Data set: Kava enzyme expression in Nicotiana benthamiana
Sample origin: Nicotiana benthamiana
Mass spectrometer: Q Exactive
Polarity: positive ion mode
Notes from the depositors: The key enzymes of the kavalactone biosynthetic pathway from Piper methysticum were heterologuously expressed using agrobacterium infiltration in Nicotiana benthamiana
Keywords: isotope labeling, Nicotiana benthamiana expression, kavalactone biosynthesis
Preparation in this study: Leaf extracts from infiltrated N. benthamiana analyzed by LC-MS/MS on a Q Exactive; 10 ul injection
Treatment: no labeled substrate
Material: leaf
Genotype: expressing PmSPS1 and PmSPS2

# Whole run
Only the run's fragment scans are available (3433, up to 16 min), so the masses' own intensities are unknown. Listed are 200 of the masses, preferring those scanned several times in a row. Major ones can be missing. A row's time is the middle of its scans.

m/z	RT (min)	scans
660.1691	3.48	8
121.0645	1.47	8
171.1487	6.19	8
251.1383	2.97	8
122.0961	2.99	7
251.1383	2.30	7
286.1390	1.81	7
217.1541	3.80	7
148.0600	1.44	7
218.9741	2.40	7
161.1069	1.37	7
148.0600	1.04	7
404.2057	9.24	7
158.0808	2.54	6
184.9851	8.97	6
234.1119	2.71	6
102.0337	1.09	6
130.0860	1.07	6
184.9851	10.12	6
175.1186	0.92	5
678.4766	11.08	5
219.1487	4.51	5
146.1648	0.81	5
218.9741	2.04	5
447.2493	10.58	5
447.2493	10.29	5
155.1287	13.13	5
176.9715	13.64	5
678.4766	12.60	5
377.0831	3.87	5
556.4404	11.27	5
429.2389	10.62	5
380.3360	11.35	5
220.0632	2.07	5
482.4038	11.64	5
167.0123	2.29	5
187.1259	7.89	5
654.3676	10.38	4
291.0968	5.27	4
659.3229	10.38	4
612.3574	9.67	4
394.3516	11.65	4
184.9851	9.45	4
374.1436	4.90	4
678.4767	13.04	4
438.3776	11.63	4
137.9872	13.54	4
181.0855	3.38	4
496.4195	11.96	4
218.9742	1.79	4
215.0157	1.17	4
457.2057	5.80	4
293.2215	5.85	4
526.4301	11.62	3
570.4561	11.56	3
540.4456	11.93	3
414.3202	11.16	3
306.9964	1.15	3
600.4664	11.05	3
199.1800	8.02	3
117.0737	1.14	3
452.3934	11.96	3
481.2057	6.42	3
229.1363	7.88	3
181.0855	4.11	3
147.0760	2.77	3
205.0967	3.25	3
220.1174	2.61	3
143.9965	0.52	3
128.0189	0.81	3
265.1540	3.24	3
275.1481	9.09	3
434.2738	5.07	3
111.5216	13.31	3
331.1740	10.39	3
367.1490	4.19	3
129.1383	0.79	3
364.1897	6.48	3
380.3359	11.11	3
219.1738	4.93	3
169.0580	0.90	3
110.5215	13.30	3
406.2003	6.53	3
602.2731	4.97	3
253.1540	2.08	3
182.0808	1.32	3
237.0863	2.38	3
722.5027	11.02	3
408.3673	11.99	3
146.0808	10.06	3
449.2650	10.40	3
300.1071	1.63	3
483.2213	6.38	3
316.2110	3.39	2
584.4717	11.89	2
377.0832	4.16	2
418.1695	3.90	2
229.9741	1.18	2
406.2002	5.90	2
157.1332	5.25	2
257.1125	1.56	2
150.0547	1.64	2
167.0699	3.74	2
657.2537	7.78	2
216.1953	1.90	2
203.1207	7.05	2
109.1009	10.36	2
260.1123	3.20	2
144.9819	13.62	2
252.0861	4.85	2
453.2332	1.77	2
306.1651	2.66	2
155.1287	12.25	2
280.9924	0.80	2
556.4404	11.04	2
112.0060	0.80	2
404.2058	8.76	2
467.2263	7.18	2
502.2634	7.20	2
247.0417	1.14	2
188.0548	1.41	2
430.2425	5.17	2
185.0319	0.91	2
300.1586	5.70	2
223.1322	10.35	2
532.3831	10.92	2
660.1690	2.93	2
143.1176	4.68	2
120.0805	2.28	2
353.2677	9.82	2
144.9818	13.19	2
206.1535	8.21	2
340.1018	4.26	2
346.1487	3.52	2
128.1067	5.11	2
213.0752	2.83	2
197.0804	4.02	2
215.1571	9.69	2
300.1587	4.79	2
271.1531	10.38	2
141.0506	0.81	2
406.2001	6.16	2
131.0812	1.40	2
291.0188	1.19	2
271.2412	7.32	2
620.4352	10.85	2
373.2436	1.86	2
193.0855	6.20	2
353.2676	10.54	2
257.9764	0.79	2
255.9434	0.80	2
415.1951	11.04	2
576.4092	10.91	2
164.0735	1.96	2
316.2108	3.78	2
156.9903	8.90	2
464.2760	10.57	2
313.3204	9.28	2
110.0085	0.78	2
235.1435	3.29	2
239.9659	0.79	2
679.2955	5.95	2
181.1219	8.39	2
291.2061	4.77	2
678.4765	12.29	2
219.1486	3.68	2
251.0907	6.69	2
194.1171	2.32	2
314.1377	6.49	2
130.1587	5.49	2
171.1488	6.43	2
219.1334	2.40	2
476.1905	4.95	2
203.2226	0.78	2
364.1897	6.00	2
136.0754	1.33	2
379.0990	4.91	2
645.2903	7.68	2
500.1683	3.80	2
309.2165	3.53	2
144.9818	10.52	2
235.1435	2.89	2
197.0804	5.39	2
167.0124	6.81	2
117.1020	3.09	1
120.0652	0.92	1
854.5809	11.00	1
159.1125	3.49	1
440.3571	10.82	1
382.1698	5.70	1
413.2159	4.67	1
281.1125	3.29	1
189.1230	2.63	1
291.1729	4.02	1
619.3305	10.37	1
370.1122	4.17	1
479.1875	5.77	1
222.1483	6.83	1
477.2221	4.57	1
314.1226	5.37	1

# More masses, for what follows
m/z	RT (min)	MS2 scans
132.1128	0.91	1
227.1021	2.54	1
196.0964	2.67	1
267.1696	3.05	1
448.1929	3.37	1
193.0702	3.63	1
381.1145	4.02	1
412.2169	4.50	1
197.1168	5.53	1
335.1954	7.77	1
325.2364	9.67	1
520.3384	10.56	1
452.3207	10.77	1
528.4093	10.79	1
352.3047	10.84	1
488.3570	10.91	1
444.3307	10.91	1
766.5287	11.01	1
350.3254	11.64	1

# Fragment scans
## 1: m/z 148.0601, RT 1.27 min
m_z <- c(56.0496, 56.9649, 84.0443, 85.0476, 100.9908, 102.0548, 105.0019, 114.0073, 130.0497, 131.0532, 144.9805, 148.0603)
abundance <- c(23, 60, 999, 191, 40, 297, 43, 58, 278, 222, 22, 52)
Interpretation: C5H9NO4, seen as [M+H]+. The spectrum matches glutamic acid, NC(CCC(=O)O)C(=O)O (MSI level 2). Belongs to Carboxylic acids and derivatives.
Assigned peaks:
  56.0496 = C3H6N+ (loss of C2H4O4)
  84.0443 = C4H6NO+ (loss of CH2O2 + H2O)
  102.0548 = C4H8NO2+ (loss of CH2O2)
  130.0497 = C5H8NO3+ (loss of H2O)
  148.0603 = C5H10NO4+ (precursor)

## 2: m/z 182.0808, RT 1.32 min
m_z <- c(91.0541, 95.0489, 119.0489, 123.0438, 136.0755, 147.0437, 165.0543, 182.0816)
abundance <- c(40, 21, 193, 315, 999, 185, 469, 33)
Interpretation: Neutral formula C9H11NO3 ([M+H]+); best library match Tyrosine, SMILES NC(Cc1ccc(O)cc1)C(=O)O. Belongs to Organic acids and derivatives / Carboxylic acids and derivatives.
Assigned peaks:
  91.0541 = C7H7+ (loss of C2H5NO3)
  95.0489 = C6H7O+ (loss of C3H5NO2)
  119.0489 = C8H7O+ (loss of CH5NO2)
  123.0438 = C7H7O2+ (loss of C2H5NO)
  136.0755 = C8H10NO+ (loss of CH2O2)
  147.0437 = C9H7O2+ (loss of H2O + NH3)
  165.0543 = C9H9O3+ (loss of NH3)
  182.0816 = C9H12NO3+ (precursor)

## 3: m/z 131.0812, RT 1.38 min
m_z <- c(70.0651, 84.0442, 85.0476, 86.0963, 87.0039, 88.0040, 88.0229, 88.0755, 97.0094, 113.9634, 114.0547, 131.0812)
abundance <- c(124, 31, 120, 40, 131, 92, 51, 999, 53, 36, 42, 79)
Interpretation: Likely morpholine-4-carboxamide, NC(=O)N1CCOCC1 (C5H10N2O2, [M+H]+). Estimated probability 0.75. Likely class: Oxazinanes.
Assigned peaks:
  70.0651 = C4H8N+ (loss of CH3NO2)
  88.0755 = C4H10NO+ (loss of HNCO)
  114.0547 = C5H8NO2+ (loss of NH3)
  131.0812 = C5H11N2O2+ (precursor)
Candidates for C5H10N2O2 [M+H]+, with the chance of each:
  morpholine-4-carboxamide, NC(=O)N1CCOCC1, p=0.75
  4-(hydroxymethyl)-5-methylimidazolidin-2-one, CC1NC(=O)NC1CO, p=0.03
  other, p=0.22

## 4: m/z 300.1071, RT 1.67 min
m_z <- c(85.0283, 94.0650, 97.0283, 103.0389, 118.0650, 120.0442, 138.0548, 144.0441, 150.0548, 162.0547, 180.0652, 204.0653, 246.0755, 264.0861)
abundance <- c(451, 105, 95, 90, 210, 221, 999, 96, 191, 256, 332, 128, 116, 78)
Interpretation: [M+H]+ of C13H17NO7. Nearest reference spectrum N-(4-carboxyphenyl)hexopyranosylamine, O=C(O)c1ccc(NC2OC(CO)C(O)C(O)C2O)cc1; the fit is partial, so an isomer is as likely. Class: Benzene and substituted derivatives.
Assigned peaks:
  85.0283 = C4H5O2+
  118.0650 = C8H8N+
  120.0442 = C7H6NO+
  138.0548 = C7H8NO2+
  144.0441 = C9H6NO+
  150.0548 = C8H8NO2+
  162.0547 = C9H8NO2+
  180.0652 = C9H10NO3+
  204.0653 = C11H10NO3+
  246.0755 = C13H12NO4+ (loss of 3 H2O)

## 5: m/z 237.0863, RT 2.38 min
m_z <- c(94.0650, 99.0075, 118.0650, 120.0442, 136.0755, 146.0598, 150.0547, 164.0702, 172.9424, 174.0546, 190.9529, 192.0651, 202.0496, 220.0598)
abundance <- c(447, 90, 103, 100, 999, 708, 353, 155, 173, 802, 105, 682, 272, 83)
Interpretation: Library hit: Formylkynurenine; C11H12N2O4; [M+H]+; NC(CC(=O)c1ccccc1NC=O)C(=O)O. Compound class: Organooxygen compounds.
Assigned peaks:
  94.0650 = C6H8N+
  99.0075 = C4H3O3+
  118.0650 = C8H8N+
  120.0442 = C7H6NO+ (piece *c1ccccc1NC=O)
  136.0755 = C8H10NO+
  146.0598 = C9H8NO+ (loss of C2H5NO3)
  150.0547 = C8H8NO2+ (piece *C(=O)c1ccccc1NC=O)
  164.0702 = C9H10NO2+ (piece *CC(=O)c1ccccc1NC=O)
  174.0546 = C10H8NO2+ (loss of CH5NO2)
  192.0651 = C10H10NO3+ (loss of CH3NO)
  202.0496 = C11H8NO3+ (loss of H2O + NH3)
  220.0598 = C11H10NO4+ (loss of NH3)

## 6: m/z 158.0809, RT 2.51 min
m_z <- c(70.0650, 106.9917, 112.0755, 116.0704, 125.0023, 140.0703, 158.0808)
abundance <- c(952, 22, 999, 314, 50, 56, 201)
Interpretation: Likely N-acetylproline, CC(=O)N1CCCC1C(=O)O (C7H11NO3, [M+H]+). Estimated probability 0.82. Likely class: Carboxylic acids and derivatives.
Assigned peaks:
  70.0650 = C4H8N+ pyrrolinium (proline/pyrrolidine immonium)
  112.0755 = C6H10NO+ (loss of CH2O2)
  116.0704 = C5H10NO2+ (loss of C2H2O)
  140.0703 = C7H10NO2+ (loss of H2O)
  158.0808 = C7H12NO3+ (precursor)
Candidates for C7H11NO3 [M+H]+, with the chance of each:
  N-acetylproline, CC(=O)N1CCCC1C(=O)O, p=0.82
  other, p=0.18

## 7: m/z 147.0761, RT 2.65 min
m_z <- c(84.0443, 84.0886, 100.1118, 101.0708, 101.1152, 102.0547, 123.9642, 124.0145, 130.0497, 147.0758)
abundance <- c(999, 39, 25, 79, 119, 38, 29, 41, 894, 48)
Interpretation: Glutamine, C5H10N2O3, [M+H]+, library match (level 2). SMILES NC(=O)CCC(N)C(=O)O. (Carboxylic acids and derivatives).
Assigned peaks:
  84.0443 = C4H6NO+ (loss of CH5NO2)
  101.0708 = C4H9N2O+ (loss of CH2O2)
  102.0547 = C4H8NO2+ (loss of CH3NO)
  130.0497 = C5H8NO3+ (loss of NH3)
  147.0758 = C5H11N2O3+ (precursor)

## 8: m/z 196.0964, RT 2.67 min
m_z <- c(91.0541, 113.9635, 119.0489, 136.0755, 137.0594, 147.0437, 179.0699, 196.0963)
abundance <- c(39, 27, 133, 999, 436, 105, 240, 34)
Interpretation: Neutral formula C10H13NO3 ([M+H]+); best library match Tyrosine methyl ester, SMILES COC(=O)C(N)Cc1ccc(O)cc1. Compound class: Carboxylic acids and derivatives.
Assigned peaks:
  91.0541 = C7H7+ benzyl/tropylium
  119.0489 = C8H7O+ (loss of C2H7NO2)
  136.0755 = C8H10NO+ tyrosine immonium
  137.0594 = C8H9O2+ (loss of C2H5NO)
  147.0437 = C9H7O2+
  179.0699 = C10H11O3+ (loss of NH3)
  196.0963 = C10H14NO3+ (precursor)

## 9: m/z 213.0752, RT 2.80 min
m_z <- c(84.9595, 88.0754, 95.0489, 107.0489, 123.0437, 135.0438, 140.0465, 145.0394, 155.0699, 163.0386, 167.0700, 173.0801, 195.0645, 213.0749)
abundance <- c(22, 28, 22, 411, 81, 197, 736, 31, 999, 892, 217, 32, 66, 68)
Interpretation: [M+H]+ of C10H12O5; a weak lead is Danielone, COc1cc(C(=O)CO)cc(OC)c1O or something close to it. Estimated probability 0.53. Likely class: Organooxygen compounds.
Assigned peaks:
  107.0489 = C7H7O+
  123.0437 = C7H7O2+ (loss of C3H6O3)
  135.0438 = C8H7O2+ (loss of C2H6O3)
  140.0465 = C7H8O3+•
  155.0699 = C8H11O3+ (loss of C2H2O2)
  163.0386 = C9H7O3+
  167.0700 = C9H11O3+ (loss of CH2O2)
  195.0645 = C10H11O4+ (loss of H2O)
  213.0749 = C10H13O5+ (precursor)
Candidates for C10H12O5 [M+H]+, with the chance of each:
  Danielone, COc1cc(C(=O)CO)cc(OC)c1O, p=0.44
  other, p=0.56

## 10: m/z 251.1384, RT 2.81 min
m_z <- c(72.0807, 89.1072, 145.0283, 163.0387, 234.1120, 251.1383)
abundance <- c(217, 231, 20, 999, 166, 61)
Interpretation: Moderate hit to Caffeoyl putrescin, NCCCCNC(=O)C=Cc1ccc(O)c(O)c1; C13H18N2O3 as [M+H]+. The formula is firmer than the structure. Belongs to Cinnamic acids and derivatives.
Assigned peaks:
  72.0807 = C4H10N+
  89.1072 = C4H13N2+
  163.0387 = C9H7O3+ (loss of C4H12N2)
  234.1120 = C13H16NO3+ (loss of NH3)
  251.1383 = C13H19N2O3+ (precursor)

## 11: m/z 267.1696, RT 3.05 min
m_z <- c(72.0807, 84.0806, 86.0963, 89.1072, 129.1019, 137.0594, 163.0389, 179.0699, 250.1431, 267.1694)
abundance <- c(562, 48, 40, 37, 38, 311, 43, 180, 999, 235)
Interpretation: Likely COc1cc(CCC(=O)NCCCCN)ccc1O (C14H22N2O3, [M+H]+). Estimated probability 0.76. Likely class: Phenols.
Assigned peaks:
  72.0807 = C4H10N+ (piece *CCCCN)
  84.0806 = C5H10N+
  86.0963 = C5H12N+
  137.0594 = C8H9O2+ (piece *Cc1ccc(O)c(OC)c1)
  179.0699 = C10H11O3+ (piece *C(=O)CCc1ccc(O)c(OC)c1)
  250.1431 = C14H20NO3+ (loss of NH3)
  267.1694 = C14H23N2O3+ (precursor)
Candidates for C14H22N2O3 [M+H]+, with the chance of each:
  COc1cc(CCC(=O)NCCCCN)ccc1O, p=0.76
  other, p=0.24

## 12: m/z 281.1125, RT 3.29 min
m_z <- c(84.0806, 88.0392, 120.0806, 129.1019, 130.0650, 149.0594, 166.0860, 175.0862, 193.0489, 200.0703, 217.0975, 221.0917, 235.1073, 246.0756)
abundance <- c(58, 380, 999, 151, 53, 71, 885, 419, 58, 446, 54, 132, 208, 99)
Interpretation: Neutral formula C13H16N2O5 ([M+H]+); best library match Asp-Phe, SMILES O=C(O)C(Cc1ccccc1)NC(=O)C(N)CC(=O)O. Belongs to Organic acids and derivatives / Carboxylic acids and derivatives.
Assigned peaks:
  88.0392 = C3H6NO2+
  120.0806 = C8H10N+ phenylalanine immonium
  130.0650 = C9H8N+
  149.0594 = C9H9O2+ (piece *C(Cc1ccccc1)C(=O)O)
  166.0860 = C9H12NO2+ (piece *NC(Cc1ccccc1)C(=O)O)
  175.0862 = C10H11N2O+
  200.0703 = C12H10NO2+
  217.0975 = C12H13N2O2+ (loss of CH2O2 + H2O)
  221.0917 = C11H13N2O3+ (piece *C(N)C(=O)NC(Cc1ccccc1)C(=O)O)
  235.1073 = C12H15N2O3+ (loss of CH2O2)
  246.0756 = C13H12NO4+ (loss of H2O + NH3)

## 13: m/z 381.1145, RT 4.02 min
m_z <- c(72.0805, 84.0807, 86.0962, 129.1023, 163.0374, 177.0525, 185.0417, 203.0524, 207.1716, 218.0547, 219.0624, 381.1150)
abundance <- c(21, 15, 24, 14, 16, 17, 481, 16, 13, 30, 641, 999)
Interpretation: [M+Na]+ of C16H22O9; a weak lead is COc1cc(C(C)=O)cc(OC)c1OC1OC(CO)C(O)C(O)C1O or something close to it. Estimated probability 0.51. Likely class: Organooxygen compounds.
Assigned peaks:
  185.0417 = C6H10NaO5+
  219.0624 = C10H12NaO4+
  381.1150 = C16H22NaO9+ (precursor)
Candidates for C16H22O9 [M+Na]+, with the chance of each:
  COc1cc(C(C)=O)cc(OC)c1OC1OC(CO)C(O)C(O)C1O, p=0.16
  other, p=0.84

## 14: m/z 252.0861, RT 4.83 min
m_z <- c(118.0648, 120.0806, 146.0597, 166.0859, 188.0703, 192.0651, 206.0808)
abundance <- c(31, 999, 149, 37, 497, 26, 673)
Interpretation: Likely n-carboxyacetyl-d-phenylalanine, O=C(O)CC(=O)NC(Cc1ccccc1)C(=O)O (C12H13NO5, [M+H]+). Estimated probability 0.75. Likely class: Carboxylic acids and derivatives.
Assigned peaks:
  120.0806 = C8H10N+ phenylalanine immonium
  146.0597 = C9H8NO+
  188.0703 = C11H10NO2+ (loss of CH2O2 + H2O)
  206.0808 = C11H12NO3+ (loss of CH2O2)
Candidates for C12H13NO5 [M+H]+, with the chance of each:
  n-carboxyacetyl-d-phenylalanine, O=C(O)CC(=O)NC(Cc1ccccc1)C(=O)O, p=0.75
  other, p=0.25

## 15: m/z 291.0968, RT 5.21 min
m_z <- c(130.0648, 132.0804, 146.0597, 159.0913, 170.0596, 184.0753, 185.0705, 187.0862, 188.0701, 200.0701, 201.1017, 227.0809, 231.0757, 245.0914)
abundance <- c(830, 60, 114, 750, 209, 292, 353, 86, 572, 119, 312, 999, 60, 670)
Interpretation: [M+H]+ of C14H14N2O5; best candidate, uncertain: Malonyltryptophan, O=C(O)CC(=O)NC(Cc1c[nH]c2ccccc12)C(=O)O. Estimated probability 0.68. Likely class: Carboxylic acids and derivatives.
Assigned peaks:
  130.0648 = C9H8N+
  132.0804 = C9H10N+
  146.0597 = C9H8NO+
  159.0913 = C10H11N2+
  170.0596 = C11H8NO+
  184.0753 = C12H10NO+
  185.0705 = C11H9N2O+
  187.0862 = C11H11N2O+
  188.0701 = C11H10NO2+
  200.0701 = C12H10NO2+ (loss of C2H5NO3)
  201.1017 = C12H13N2O+ (loss of C2H2O4)
  227.0809 = C13H11N2O2+ (loss of CH2O2 + H2O)
  231.0757 = C12H11N2O3+ (loss of C2H4O2)
  245.0914 = C13H13N2O3+ (loss of CH2O2)
Candidates for C14H14N2O5 [M+H]+, with the chance of each:
  Malonyltryptophan, O=C(O)CC(=O)NC(Cc1c[nH]c2ccccc12)C(=O)O, p=0.68
  other, p=0.32

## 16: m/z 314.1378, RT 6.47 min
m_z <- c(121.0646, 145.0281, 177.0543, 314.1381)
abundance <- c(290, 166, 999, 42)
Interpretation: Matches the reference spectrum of feruloyltyramine. Formula C18H19NO4, ion [M+H]+, structure COc1cc(C=CC(=O)NCCc2ccc(O)cc2)ccc1O. (Benzenoids / Phenols).
Assigned peaks:
  121.0646 = C8H9O+ (piece *CCc1ccc(O)cc1)
  145.0281 = C9H5O2+
  177.0543 = C10H9O3+ feruloyl acylium
  314.1381 = C18H20NO4+ (precursor)

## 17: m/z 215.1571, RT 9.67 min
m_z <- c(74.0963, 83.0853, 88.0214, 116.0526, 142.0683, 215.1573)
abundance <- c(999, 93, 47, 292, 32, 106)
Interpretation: Likely 3-cyclohexyl-1,1-diethylthiourea, CCN(CC)C(=S)NC1CCCCC1 (C11H22N2S, [M+H]+). Estimated probability 0.77. Likely class: Thioureas.
Assigned peaks:
  74.0963 = C4H12N+ (piece *N(CC)CC)
  83.0853 = C6H11+ (piece *C1CCCCC1)
  88.0214 = C3H6NS+
  116.0526 = C5H10NS+ (piece *C(=S)N(CC)CC)
  215.1573 = C11H23N2S+ (precursor)
Candidates for C11H22N2S [M+H]+, with the chance of each:
  3-cyclohexyl-1,1-diethylthiourea, CCN(CC)C(=S)NC1CCCCC1, p=0.77
  other, p=0.23

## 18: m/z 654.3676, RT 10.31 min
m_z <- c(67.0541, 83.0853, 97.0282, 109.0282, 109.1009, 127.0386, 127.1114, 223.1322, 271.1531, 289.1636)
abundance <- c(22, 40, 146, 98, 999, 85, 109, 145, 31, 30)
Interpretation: [M+NH4]+ of C30H52O14; a weak lead is CCC(C)CCCC(=O)OC1C(OC2(CO)OC(COC(C)=O)C(O)C2O)OC(CO)C(O)C1OC(=O)CCCC(C)CC or something close to it. Estimated probability 0.52. Likely class: Saccharolipids.
Assigned peaks:
  97.0282 = C5H5O2+
  109.0282 = C6H5O2+
  109.1009 = C8H13+
  127.0386 = C6H7O3+
  127.1114 = C8H15O+
  223.1322 = C13H19O3+
Candidates for C30H52O14 [M+NH4]+, with the chance of each:
  CCC(C)CCCC(=O)OC1C(OC2(CO)OC(COC(C)=O)C(O)C2O)OC(CO)C(O)C1OC(=O)CCCC(C)CC, p=0.13
  other, p=0.87

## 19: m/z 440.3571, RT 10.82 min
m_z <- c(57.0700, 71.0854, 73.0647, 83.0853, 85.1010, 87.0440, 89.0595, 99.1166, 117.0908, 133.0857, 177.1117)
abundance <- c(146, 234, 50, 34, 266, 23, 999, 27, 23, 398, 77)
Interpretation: [M+NH4]+ of C22H46O7; a weak lead is CCCCCCCCCCOCCOCCOCCOCCOCCOCCO or something close to it. Estimated probability 0.64. Likely class: Organooxygen compounds.
Assigned peaks:
  57.0700 = C4H9+
  71.0854 = C5H11+
  73.0647 = C4H9O+
  85.1010 = C6H13+
  89.0595 = C4H9O2+
  133.0857 = C6H13O3+
  177.1117 = C8H17O4+

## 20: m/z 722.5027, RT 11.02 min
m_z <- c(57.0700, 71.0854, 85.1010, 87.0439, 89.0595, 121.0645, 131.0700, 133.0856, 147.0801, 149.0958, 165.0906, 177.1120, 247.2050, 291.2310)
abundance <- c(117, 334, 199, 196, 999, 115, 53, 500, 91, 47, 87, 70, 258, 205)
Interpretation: [M+NH4]+ of C37H68O12; a weak lead is CCCCCCCCCc1ccc(OCCOCCOCCOCCOCCOCCOCCOCCOCCOCCOCCO)cc1 or something close to it. Estimated probability 0.53. Likely class: Phenol ethers.
Assigned peaks:
  57.0700 = C4H9+
  71.0854 = C5H11+
  85.1010 = C6H13+
  87.0439 = C4H7O2+
  89.0595 = C4H9O2+
  121.0645 = C8H9O+
  131.0700 = C6H11O3+
  133.0856 = C6H13O3+
  147.0801 = C10H11O+
  149.0958 = C10H13O+
  165.0906 = C10H13O2+
  177.1120 = C8H17O4+
  247.2050 = C17H27O+
  291.2310 = C19H31O2+
Candidates for C37H68O12 [M+NH4]+, with the chance of each:
  CCCCCCCCCc1ccc(OCCOCCOCCOCCOCCOCCOCCOCCOCCOCCOCCO)cc1, p=0.37
  CCCCCCC(C)(C)c1ccc(OCCOCCOCCOCCOCCOCCOCCOCCOCCOCCOCCO)cc1, p=0.11
  CCC(C)CCC(CC)c1ccc(OCCOCCOCCOCCOCCOCCOCCOCCOCCOCCOCCO)cc1, p=0.06
  other, p=0.46

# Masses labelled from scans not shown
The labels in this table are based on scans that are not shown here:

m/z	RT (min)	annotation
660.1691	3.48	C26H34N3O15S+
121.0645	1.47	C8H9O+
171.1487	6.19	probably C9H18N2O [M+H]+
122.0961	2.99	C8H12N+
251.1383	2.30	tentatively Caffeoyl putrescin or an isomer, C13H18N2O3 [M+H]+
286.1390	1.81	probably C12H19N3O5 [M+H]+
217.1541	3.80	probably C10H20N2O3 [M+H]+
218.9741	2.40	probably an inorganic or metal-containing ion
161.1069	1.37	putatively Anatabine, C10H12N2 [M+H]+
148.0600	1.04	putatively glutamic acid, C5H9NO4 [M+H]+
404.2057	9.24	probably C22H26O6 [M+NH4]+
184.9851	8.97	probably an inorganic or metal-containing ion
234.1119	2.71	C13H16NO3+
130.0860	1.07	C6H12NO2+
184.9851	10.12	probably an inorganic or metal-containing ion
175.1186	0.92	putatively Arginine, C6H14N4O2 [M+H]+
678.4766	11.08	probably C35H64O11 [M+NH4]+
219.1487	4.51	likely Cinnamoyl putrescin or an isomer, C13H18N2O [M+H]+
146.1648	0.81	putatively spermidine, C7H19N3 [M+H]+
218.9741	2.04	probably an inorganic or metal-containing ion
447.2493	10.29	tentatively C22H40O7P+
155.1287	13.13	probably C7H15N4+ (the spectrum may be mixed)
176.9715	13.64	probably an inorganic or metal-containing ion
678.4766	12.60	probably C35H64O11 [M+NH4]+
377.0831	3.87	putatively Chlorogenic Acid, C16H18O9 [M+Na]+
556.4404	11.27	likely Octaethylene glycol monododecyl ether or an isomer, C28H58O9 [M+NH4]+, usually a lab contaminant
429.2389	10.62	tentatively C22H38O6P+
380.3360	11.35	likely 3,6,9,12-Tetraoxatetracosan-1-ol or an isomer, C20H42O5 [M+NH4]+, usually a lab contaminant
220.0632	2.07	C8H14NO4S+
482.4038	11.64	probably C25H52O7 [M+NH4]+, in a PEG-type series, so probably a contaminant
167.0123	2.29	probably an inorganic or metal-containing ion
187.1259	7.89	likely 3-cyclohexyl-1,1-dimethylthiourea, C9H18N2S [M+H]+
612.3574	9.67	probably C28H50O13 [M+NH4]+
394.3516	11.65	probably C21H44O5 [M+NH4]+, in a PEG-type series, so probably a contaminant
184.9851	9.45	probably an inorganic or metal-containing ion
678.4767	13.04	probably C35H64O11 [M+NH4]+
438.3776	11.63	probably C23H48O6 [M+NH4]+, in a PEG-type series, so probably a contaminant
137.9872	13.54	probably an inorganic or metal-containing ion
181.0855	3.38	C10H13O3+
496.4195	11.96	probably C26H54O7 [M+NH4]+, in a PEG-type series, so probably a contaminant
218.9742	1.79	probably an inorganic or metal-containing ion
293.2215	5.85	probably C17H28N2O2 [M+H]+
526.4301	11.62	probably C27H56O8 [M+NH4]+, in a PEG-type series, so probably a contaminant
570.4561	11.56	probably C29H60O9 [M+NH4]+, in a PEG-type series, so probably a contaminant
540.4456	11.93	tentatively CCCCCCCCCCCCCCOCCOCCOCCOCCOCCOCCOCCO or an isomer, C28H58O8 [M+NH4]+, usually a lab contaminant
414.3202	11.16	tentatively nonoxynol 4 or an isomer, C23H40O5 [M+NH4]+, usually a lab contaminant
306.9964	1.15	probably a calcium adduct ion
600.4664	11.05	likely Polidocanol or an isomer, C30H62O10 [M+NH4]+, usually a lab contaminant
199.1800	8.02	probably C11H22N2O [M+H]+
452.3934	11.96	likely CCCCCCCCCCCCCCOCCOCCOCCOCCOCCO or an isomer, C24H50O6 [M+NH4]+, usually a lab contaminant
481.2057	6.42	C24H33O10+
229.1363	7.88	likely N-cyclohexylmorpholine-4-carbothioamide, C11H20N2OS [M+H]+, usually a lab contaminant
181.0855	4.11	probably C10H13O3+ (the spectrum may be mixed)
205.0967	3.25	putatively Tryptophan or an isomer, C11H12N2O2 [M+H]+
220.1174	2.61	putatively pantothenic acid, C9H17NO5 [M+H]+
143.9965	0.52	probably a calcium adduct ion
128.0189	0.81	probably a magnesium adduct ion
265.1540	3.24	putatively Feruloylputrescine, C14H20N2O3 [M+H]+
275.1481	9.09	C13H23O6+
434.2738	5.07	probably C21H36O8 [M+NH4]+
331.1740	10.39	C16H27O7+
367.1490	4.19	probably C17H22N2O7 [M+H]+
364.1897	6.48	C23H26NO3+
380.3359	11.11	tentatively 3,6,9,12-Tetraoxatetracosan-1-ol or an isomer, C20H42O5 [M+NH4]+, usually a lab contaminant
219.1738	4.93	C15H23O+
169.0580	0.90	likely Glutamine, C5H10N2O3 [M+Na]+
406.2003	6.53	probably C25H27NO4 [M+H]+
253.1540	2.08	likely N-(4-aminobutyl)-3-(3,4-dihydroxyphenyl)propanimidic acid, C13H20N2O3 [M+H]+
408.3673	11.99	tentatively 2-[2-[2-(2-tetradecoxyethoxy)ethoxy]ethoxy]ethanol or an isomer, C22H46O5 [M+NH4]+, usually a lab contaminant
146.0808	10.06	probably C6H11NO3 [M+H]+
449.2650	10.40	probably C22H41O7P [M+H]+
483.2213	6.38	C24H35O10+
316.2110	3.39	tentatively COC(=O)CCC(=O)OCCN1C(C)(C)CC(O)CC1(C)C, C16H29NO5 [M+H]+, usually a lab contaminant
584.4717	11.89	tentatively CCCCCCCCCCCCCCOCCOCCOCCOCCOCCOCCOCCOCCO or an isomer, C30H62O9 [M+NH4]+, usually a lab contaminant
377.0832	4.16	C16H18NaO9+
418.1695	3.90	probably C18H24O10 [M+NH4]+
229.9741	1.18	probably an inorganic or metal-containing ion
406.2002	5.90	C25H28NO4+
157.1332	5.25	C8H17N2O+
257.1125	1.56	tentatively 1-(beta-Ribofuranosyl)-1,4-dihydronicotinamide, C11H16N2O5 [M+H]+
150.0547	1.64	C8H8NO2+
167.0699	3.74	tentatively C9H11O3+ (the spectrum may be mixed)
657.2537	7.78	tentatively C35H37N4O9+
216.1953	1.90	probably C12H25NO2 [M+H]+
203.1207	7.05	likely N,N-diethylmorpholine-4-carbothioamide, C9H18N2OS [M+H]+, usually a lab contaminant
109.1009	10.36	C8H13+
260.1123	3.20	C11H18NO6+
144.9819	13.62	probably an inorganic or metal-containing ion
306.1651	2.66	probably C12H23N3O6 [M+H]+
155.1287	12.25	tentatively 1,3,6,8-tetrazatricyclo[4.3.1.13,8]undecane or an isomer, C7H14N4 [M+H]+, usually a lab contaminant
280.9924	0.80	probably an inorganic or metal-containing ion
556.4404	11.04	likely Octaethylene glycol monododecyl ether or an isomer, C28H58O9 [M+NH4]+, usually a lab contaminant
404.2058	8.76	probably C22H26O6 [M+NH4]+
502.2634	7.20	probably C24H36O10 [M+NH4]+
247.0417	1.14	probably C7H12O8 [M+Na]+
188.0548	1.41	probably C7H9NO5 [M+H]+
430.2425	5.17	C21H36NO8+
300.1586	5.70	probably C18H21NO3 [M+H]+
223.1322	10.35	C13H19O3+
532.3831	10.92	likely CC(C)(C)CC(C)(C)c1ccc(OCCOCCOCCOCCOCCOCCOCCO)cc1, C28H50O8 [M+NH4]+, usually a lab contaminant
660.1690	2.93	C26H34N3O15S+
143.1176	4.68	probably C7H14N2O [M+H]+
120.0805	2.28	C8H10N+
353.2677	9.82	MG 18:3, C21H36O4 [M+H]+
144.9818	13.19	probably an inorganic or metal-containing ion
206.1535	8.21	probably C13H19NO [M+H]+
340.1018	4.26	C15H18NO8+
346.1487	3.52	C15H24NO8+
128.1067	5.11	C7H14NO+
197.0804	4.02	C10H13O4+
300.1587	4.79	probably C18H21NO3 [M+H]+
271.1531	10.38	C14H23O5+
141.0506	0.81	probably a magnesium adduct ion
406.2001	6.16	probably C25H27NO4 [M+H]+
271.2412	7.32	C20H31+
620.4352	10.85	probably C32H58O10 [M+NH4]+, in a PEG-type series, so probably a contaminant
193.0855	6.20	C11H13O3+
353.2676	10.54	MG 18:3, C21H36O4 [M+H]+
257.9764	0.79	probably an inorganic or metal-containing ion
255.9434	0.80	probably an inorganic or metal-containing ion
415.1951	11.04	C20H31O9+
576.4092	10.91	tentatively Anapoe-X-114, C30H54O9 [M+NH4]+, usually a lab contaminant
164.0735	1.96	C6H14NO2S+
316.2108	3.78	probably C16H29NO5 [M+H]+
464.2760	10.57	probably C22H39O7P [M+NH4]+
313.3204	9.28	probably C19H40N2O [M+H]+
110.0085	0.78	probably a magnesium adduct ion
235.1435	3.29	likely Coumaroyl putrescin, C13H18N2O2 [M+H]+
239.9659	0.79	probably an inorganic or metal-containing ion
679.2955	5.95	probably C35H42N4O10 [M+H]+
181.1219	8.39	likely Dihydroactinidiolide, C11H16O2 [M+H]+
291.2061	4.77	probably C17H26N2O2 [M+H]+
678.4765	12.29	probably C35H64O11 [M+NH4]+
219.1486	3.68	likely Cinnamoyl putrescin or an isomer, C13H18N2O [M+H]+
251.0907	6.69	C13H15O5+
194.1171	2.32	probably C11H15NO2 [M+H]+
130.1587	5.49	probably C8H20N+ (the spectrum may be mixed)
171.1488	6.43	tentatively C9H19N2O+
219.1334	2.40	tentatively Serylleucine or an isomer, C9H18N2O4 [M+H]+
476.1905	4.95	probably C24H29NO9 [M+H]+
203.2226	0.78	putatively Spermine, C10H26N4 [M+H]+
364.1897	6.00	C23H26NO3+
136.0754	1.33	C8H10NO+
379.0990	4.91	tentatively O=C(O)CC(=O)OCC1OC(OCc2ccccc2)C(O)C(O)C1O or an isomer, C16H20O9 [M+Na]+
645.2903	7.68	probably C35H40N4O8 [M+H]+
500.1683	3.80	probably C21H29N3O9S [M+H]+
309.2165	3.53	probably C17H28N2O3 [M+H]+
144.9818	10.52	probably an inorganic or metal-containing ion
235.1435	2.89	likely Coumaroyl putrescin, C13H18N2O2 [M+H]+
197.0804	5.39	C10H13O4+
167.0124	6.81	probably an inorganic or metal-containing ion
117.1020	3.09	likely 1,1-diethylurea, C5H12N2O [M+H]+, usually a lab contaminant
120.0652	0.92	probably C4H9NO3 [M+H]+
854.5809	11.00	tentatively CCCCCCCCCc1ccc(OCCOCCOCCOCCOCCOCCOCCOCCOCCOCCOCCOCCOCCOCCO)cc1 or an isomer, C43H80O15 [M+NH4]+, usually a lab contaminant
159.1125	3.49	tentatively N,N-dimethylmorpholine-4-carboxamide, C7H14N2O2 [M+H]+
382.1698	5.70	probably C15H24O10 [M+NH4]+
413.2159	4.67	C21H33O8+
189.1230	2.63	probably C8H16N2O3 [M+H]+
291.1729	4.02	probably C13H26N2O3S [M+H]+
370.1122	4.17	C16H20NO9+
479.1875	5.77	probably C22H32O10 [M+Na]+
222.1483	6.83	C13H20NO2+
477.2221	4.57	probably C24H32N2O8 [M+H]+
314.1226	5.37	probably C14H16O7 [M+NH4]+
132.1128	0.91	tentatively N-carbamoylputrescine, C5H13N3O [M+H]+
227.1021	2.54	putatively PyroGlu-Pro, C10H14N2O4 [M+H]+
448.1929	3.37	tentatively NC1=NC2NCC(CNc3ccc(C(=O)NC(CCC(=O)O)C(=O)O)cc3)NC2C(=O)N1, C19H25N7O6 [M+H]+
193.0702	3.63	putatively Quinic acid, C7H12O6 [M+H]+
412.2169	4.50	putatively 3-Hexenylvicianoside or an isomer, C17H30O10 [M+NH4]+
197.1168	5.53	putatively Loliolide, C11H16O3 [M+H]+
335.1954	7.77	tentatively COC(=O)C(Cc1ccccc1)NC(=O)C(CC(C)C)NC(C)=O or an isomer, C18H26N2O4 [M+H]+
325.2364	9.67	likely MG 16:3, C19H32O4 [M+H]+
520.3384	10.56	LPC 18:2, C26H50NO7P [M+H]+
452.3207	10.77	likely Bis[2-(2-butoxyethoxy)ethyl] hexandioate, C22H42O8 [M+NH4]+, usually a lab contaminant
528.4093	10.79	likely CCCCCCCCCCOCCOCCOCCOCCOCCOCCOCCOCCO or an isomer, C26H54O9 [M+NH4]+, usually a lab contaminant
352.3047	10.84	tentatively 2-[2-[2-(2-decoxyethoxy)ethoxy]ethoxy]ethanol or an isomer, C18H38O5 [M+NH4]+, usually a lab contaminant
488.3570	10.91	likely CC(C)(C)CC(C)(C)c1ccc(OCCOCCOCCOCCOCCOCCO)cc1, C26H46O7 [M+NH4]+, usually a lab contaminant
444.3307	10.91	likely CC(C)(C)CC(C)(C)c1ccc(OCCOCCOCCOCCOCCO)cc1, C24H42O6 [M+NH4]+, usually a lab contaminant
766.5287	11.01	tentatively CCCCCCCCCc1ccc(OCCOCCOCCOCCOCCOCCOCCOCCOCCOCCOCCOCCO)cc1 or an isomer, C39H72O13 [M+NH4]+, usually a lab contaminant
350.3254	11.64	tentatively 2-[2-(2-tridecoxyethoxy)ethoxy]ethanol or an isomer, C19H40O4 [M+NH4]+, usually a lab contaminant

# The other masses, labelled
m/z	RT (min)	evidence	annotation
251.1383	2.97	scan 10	tentatively Caffeoyl putrescin or an isomer, C13H18N2O3 [M+H]+
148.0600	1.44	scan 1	putatively glutamic acid, C5H9NO4 [M+H]+
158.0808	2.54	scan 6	likely N-acetylproline, C7H11NO3 [M+H]+
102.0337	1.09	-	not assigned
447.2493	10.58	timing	probably [M+H]+ of the molecule that gives 464.2760 (C22H39O7P)
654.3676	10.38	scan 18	tentatively CCC(C)CCCC(=O)OC1C(OC2(CO)OC(COC(C)=O)C(O)C2O)OC(CO)C(O)C1OC(=O)CCCC(C)CC or an isomer, C30H52O14 [M+NH4]+
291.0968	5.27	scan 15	tentatively Malonyltryptophan, C14H14N2O5 [M+H]+
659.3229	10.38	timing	probably [M+Na]+ of the molecule that gives 654.3676 (C30H52O14)
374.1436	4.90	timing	probably [M+NH4]+ of the molecule that gives 379.0990 (tentatively O=C(O)CC(=O)OCC1OC(OCc2ccccc2)C(O)C(O)C1O or an isomer)
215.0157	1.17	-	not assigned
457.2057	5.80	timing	probably [M+H]+ of the molecule that gives 479.1875 (C22H32O10)
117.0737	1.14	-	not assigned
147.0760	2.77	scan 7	putatively Glutamine, C5H10N2O3 [M+H]+
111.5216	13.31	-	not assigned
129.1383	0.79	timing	probably [M+H-NH3]+ of the molecule that gives 146.1648 (putatively spermidine)
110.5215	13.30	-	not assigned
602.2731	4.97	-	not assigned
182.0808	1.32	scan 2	putatively Tyrosine, C9H11NO3 [M+H]+
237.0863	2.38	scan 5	putatively Formylkynurenine, C11H12N2O4 [M+H]+
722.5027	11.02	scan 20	tentatively CCCCCCCCCc1ccc(OCCOCCOCCOCCOCCOCCOCCOCCOCCOCCOCCO)cc1 or an isomer, C37H68O12 [M+NH4]+, usually a lab contaminant
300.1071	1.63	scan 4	tentatively N-(4-carboxyphenyl)hexopyranosylamine or an isomer, C13H17NO7 [M+H]+
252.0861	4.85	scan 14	likely n-carboxyacetyl-d-phenylalanine, C12H13NO5 [M+H]+
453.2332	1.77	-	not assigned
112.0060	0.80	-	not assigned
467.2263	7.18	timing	probably [M+H-H2O]+ of the molecule that gives 502.2634 (C24H36O10)
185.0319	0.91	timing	probably [M+K]+ of the molecule that gives 169.0580 (likely Glutamine)
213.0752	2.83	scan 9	tentatively Danielone or an isomer, C10H12O5 [M+H]+
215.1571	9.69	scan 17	likely 3-cyclohexyl-1,1-diethylthiourea, C11H22N2S [M+H]+, usually a lab contaminant
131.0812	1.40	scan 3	likely morpholine-4-carboxamide, C5H10N2O2 [M+H]+
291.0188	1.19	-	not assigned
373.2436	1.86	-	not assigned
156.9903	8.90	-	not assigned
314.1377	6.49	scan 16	putatively feruloyltyramine, C18H19NO4 [M+H]+
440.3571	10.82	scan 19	tentatively CCCCCCCCCCOCCOCCOCCOCCOCCOCCO or an isomer, C22H46O7 [M+NH4]+, usually a lab contaminant
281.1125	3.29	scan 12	putatively Asp-Phe, C13H16N2O5 [M+H]+
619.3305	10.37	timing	probably [M+H-H2O]+ of the molecule that gives 654.3676 (C30H52O14)
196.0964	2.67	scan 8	putatively Tyrosine methyl ester, C10H13NO3 [M+H]+
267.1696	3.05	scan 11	likely COc1cc(CCC(=O)NCCCCN)ccc1O, C14H22N2O3 [M+H]+
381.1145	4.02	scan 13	tentatively COc1cc(C(C)=O)cc(OC)c1OC1OC(CO)C(O)C(O)C1O or an isomer, C16H22O9 [M+Na]+

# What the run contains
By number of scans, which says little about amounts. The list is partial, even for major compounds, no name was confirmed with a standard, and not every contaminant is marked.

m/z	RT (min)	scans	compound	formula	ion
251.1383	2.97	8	tentatively Caffeoyl putrescin or an isomer	C13H18N2O3	[M+H]+
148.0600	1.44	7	putatively glutamic acid	C5H9NO4	[M+H]+
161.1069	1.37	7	putatively Anatabine	C10H12N2	[M+H]+
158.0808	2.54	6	likely N-acetylproline	C7H11NO3	[M+H]+
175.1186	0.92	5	putatively Arginine	C6H14N4O2	[M+H]+
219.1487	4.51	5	likely Cinnamoyl putrescin or an isomer	C13H18N2O	[M+H]+
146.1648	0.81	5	putatively spermidine	C7H19N3	[M+H]+
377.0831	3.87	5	putatively Chlorogenic Acid	C16H18O9	[M+Na]+
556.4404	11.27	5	likely Octaethylene glycol monododecyl ether or an isomer, usually a lab contaminant	C28H58O9	[M+NH4]+
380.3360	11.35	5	likely 3,6,9,12-Tetraoxatetracosan-1-ol or an isomer, usually a lab contaminant	C20H42O5	[M+NH4]+
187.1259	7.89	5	likely 3-cyclohexyl-1,1-dimethylthiourea	C9H18N2S	[M+H]+
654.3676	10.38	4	tentatively CCC(C)CCCC(=O)OC1C(OC2(CO)OC(COC(C)=O)C(O)C2O)OC(CO)C(O)C1OC(=O)CCCC(C)CC or an isomer	C30H52O14	[M+NH4]+
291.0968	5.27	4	tentatively Malonyltryptophan	C14H14N2O5	[M+H]+
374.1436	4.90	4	tentatively O=C(O)CC(=O)OCC1OC(OCc2ccccc2)C(O)C(O)C1O or an isomer	C16H20O9	probably [M+NH4]+
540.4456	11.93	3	tentatively CCCCCCCCCCCCCCOCCOCCOCCOCCOCCOCCOCCO or an isomer, usually a lab contaminant	C28H58O8	[M+NH4]+
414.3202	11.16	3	tentatively nonoxynol 4 or an isomer, usually a lab contaminant	C23H40O5	[M+NH4]+
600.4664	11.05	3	likely Polidocanol or an isomer, usually a lab contaminant	C30H62O10	[M+NH4]+
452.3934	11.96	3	likely CCCCCCCCCCCCCCOCCOCCOCCOCCOCCO or an isomer, usually a lab contaminant	C24H50O6	[M+NH4]+
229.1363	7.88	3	likely N-cyclohexylmorpholine-4-carbothioamide, usually a lab contaminant	C11H20N2OS	[M+H]+
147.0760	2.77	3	putatively Glutamine	C5H10N2O3	[M+H]+
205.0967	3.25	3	putatively Tryptophan or an isomer	C11H12N2O2	[M+H]+
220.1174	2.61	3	putatively pantothenic acid	C9H17NO5	[M+H]+
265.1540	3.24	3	putatively Feruloylputrescine	C14H20N2O3	[M+H]+
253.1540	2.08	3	likely N-(4-aminobutyl)-3-(3,4-dihydroxyphenyl)propanimidic acid	C13H20N2O3	[M+H]+
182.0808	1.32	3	putatively Tyrosine	C9H11NO3	[M+H]+
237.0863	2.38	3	putatively Formylkynurenine	C11H12N2O4	[M+H]+
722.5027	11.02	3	tentatively CCCCCCCCCc1ccc(OCCOCCOCCOCCOCCOCCOCCOCCOCCOCCOCCO)cc1 or an isomer, usually a lab contaminant	C37H68O12	[M+NH4]+
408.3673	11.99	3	tentatively 2-[2-[2-(2-tetradecoxyethoxy)ethoxy]ethoxy]ethanol or an isomer, usually a lab contaminant	C22H46O5	[M+NH4]+
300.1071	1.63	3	tentatively N-(4-carboxyphenyl)hexopyranosylamine or an isomer	C13H17NO7	[M+H]+
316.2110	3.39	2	tentatively COC(=O)CCC(=O)OCCN1C(C)(C)CC(O)CC1(C)C, usually a lab contaminant	C16H29NO5	[M+H]+
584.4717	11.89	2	tentatively CCCCCCCCCCCCCCOCCOCCOCCOCCOCCOCCOCCOCCO or an isomer, usually a lab contaminant	C30H62O9	[M+NH4]+
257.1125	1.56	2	tentatively 1-(beta-Ribofuranosyl)-1,4-dihydronicotinamide	C11H16N2O5	[M+H]+
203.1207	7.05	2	likely N,N-diethylmorpholine-4-carbothioamide, usually a lab contaminant	C9H18N2OS	[M+H]+
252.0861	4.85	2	likely n-carboxyacetyl-d-phenylalanine	C12H13NO5	[M+H]+
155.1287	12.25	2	tentatively 1,3,6,8-tetrazatricyclo[4.3.1.13,8]undecane or an isomer, usually a lab contaminant	C7H14N4	[M+H]+
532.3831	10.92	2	likely CC(C)(C)CC(C)(C)c1ccc(OCCOCCOCCOCCOCCOCCOCCO)cc1, usually a lab contaminant	C28H50O8	[M+NH4]+
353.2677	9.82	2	MG 18:3	C21H36O4	[M+H]+
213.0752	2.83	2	tentatively Danielone or an isomer	C10H12O5	[M+H]+
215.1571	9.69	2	likely 3-cyclohexyl-1,1-diethylthiourea, usually a lab contaminant	C11H22N2S	[M+H]+
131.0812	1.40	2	likely morpholine-4-carboxamide	C5H10N2O2	[M+H]+
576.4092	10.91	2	tentatively Anapoe-X-114, usually a lab contaminant	C30H54O9	[M+NH4]+
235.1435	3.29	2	likely Coumaroyl putrescin	C13H18N2O2	[M+H]+
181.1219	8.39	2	likely Dihydroactinidiolide	C11H16O2	[M+H]+
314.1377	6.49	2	putatively feruloyltyramine	C18H19NO4	[M+H]+
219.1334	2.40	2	tentatively Serylleucine or an isomer	C9H18N2O4	[M+H]+
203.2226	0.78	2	putatively Spermine	C10H26N4	[M+H]+
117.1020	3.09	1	likely 1,1-diethylurea, usually a lab contaminant	C5H12N2O	[M+H]+
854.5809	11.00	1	tentatively CCCCCCCCCc1ccc(OCCOCCOCCOCCOCCOCCOCCOCCOCCOCCOCCOCCOCCOCCO)cc1 or an isomer, usually a lab contaminant	C43H80O15	[M+NH4]+
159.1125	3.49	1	tentatively N,N-dimethylmorpholine-4-carboxamide	C7H14N2O2	[M+H]+
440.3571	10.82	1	tentatively CCCCCCCCCCOCCOCCOCCOCCOCCOCCO or an isomer, usually a lab contaminant	C22H46O7	[M+NH4]+
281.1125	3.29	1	putatively Asp-Phe	C13H16N2O5	[M+H]+
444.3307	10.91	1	likely CC(C)(C)CC(C)(C)c1ccc(OCCOCCOCCOCCOCCO)cc1, usually a lab contaminant	C24H42O6	[M+NH4]+
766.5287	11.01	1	tentatively CCCCCCCCCc1ccc(OCCOCCOCCOCCOCCOCCOCCOCCOCCOCCOCCOCCO)cc1 or an isomer, usually a lab contaminant	C39H72O13	[M+NH4]+
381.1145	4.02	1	tentatively COc1cc(C(C)=O)cc(OC)c1OC1OC(CO)C(O)C(O)C1O or an isomer	C16H22O9	[M+Na]+
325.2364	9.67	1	likely MG 16:3	C19H32O4	[M+H]+
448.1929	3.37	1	tentatively NC1=NC2NCC(CNc3ccc(C(=O)NC(CCC(=O)O)C(=O)O)cc3)NC2C(=O)N1	C19H25N7O6	[M+H]+
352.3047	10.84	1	tentatively 2-[2-[2-(2-decoxyethoxy)ethoxy]ethoxy]ethanol or an isomer, usually a lab contaminant	C18H38O5	[M+NH4]+
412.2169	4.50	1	putatively 3-Hexenylvicianoside or an isomer	C17H30O10	[M+NH4]+
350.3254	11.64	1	tentatively 2-[2-(2-tridecoxyethoxy)ethoxy]ethanol or an isomer, usually a lab contaminant	C19H40O4	[M+NH4]+
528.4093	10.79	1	likely CCCCCCCCCCOCCOCCOCCOCCOCCOCCOCCOCCO or an isomer, usually a lab contaminant	C26H54O9	[M+NH4]+
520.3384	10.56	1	LPC 18:2	C26H50NO7P	[M+H]+
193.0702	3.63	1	putatively Quinic acid	C7H12O6	[M+H]+
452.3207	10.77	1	likely Bis[2-(2-butoxyethoxy)ethyl] hexandioate, usually a lab contaminant	C22H42O8	[M+NH4]+
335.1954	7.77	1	tentatively COC(=O)C(Cc1ccccc1)NC(=O)C(CC(C)C)NC(C)=O or an isomer	C18H26N2O4	[M+H]+
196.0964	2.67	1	putatively Tyrosine methyl ester	C10H13NO3	[M+H]+
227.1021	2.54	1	putatively PyroGlu-Pro	C10H14N2O4	[M+H]+
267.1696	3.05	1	likely COc1cc(CCC(=O)NCCCCN)ccc1O	C14H22N2O3	[M+H]+
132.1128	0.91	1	tentatively N-carbamoylputrescine	C5H13N3O	[M+H]+
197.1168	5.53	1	putatively Loliolide	C11H16O3	[M+H]+
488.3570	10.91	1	likely CC(C)(C)CC(C)(C)c1ccc(OCCOCCOCCOCCOCCOCCO)cc1, usually a lab contaminant	C26H46O7	[M+NH4]+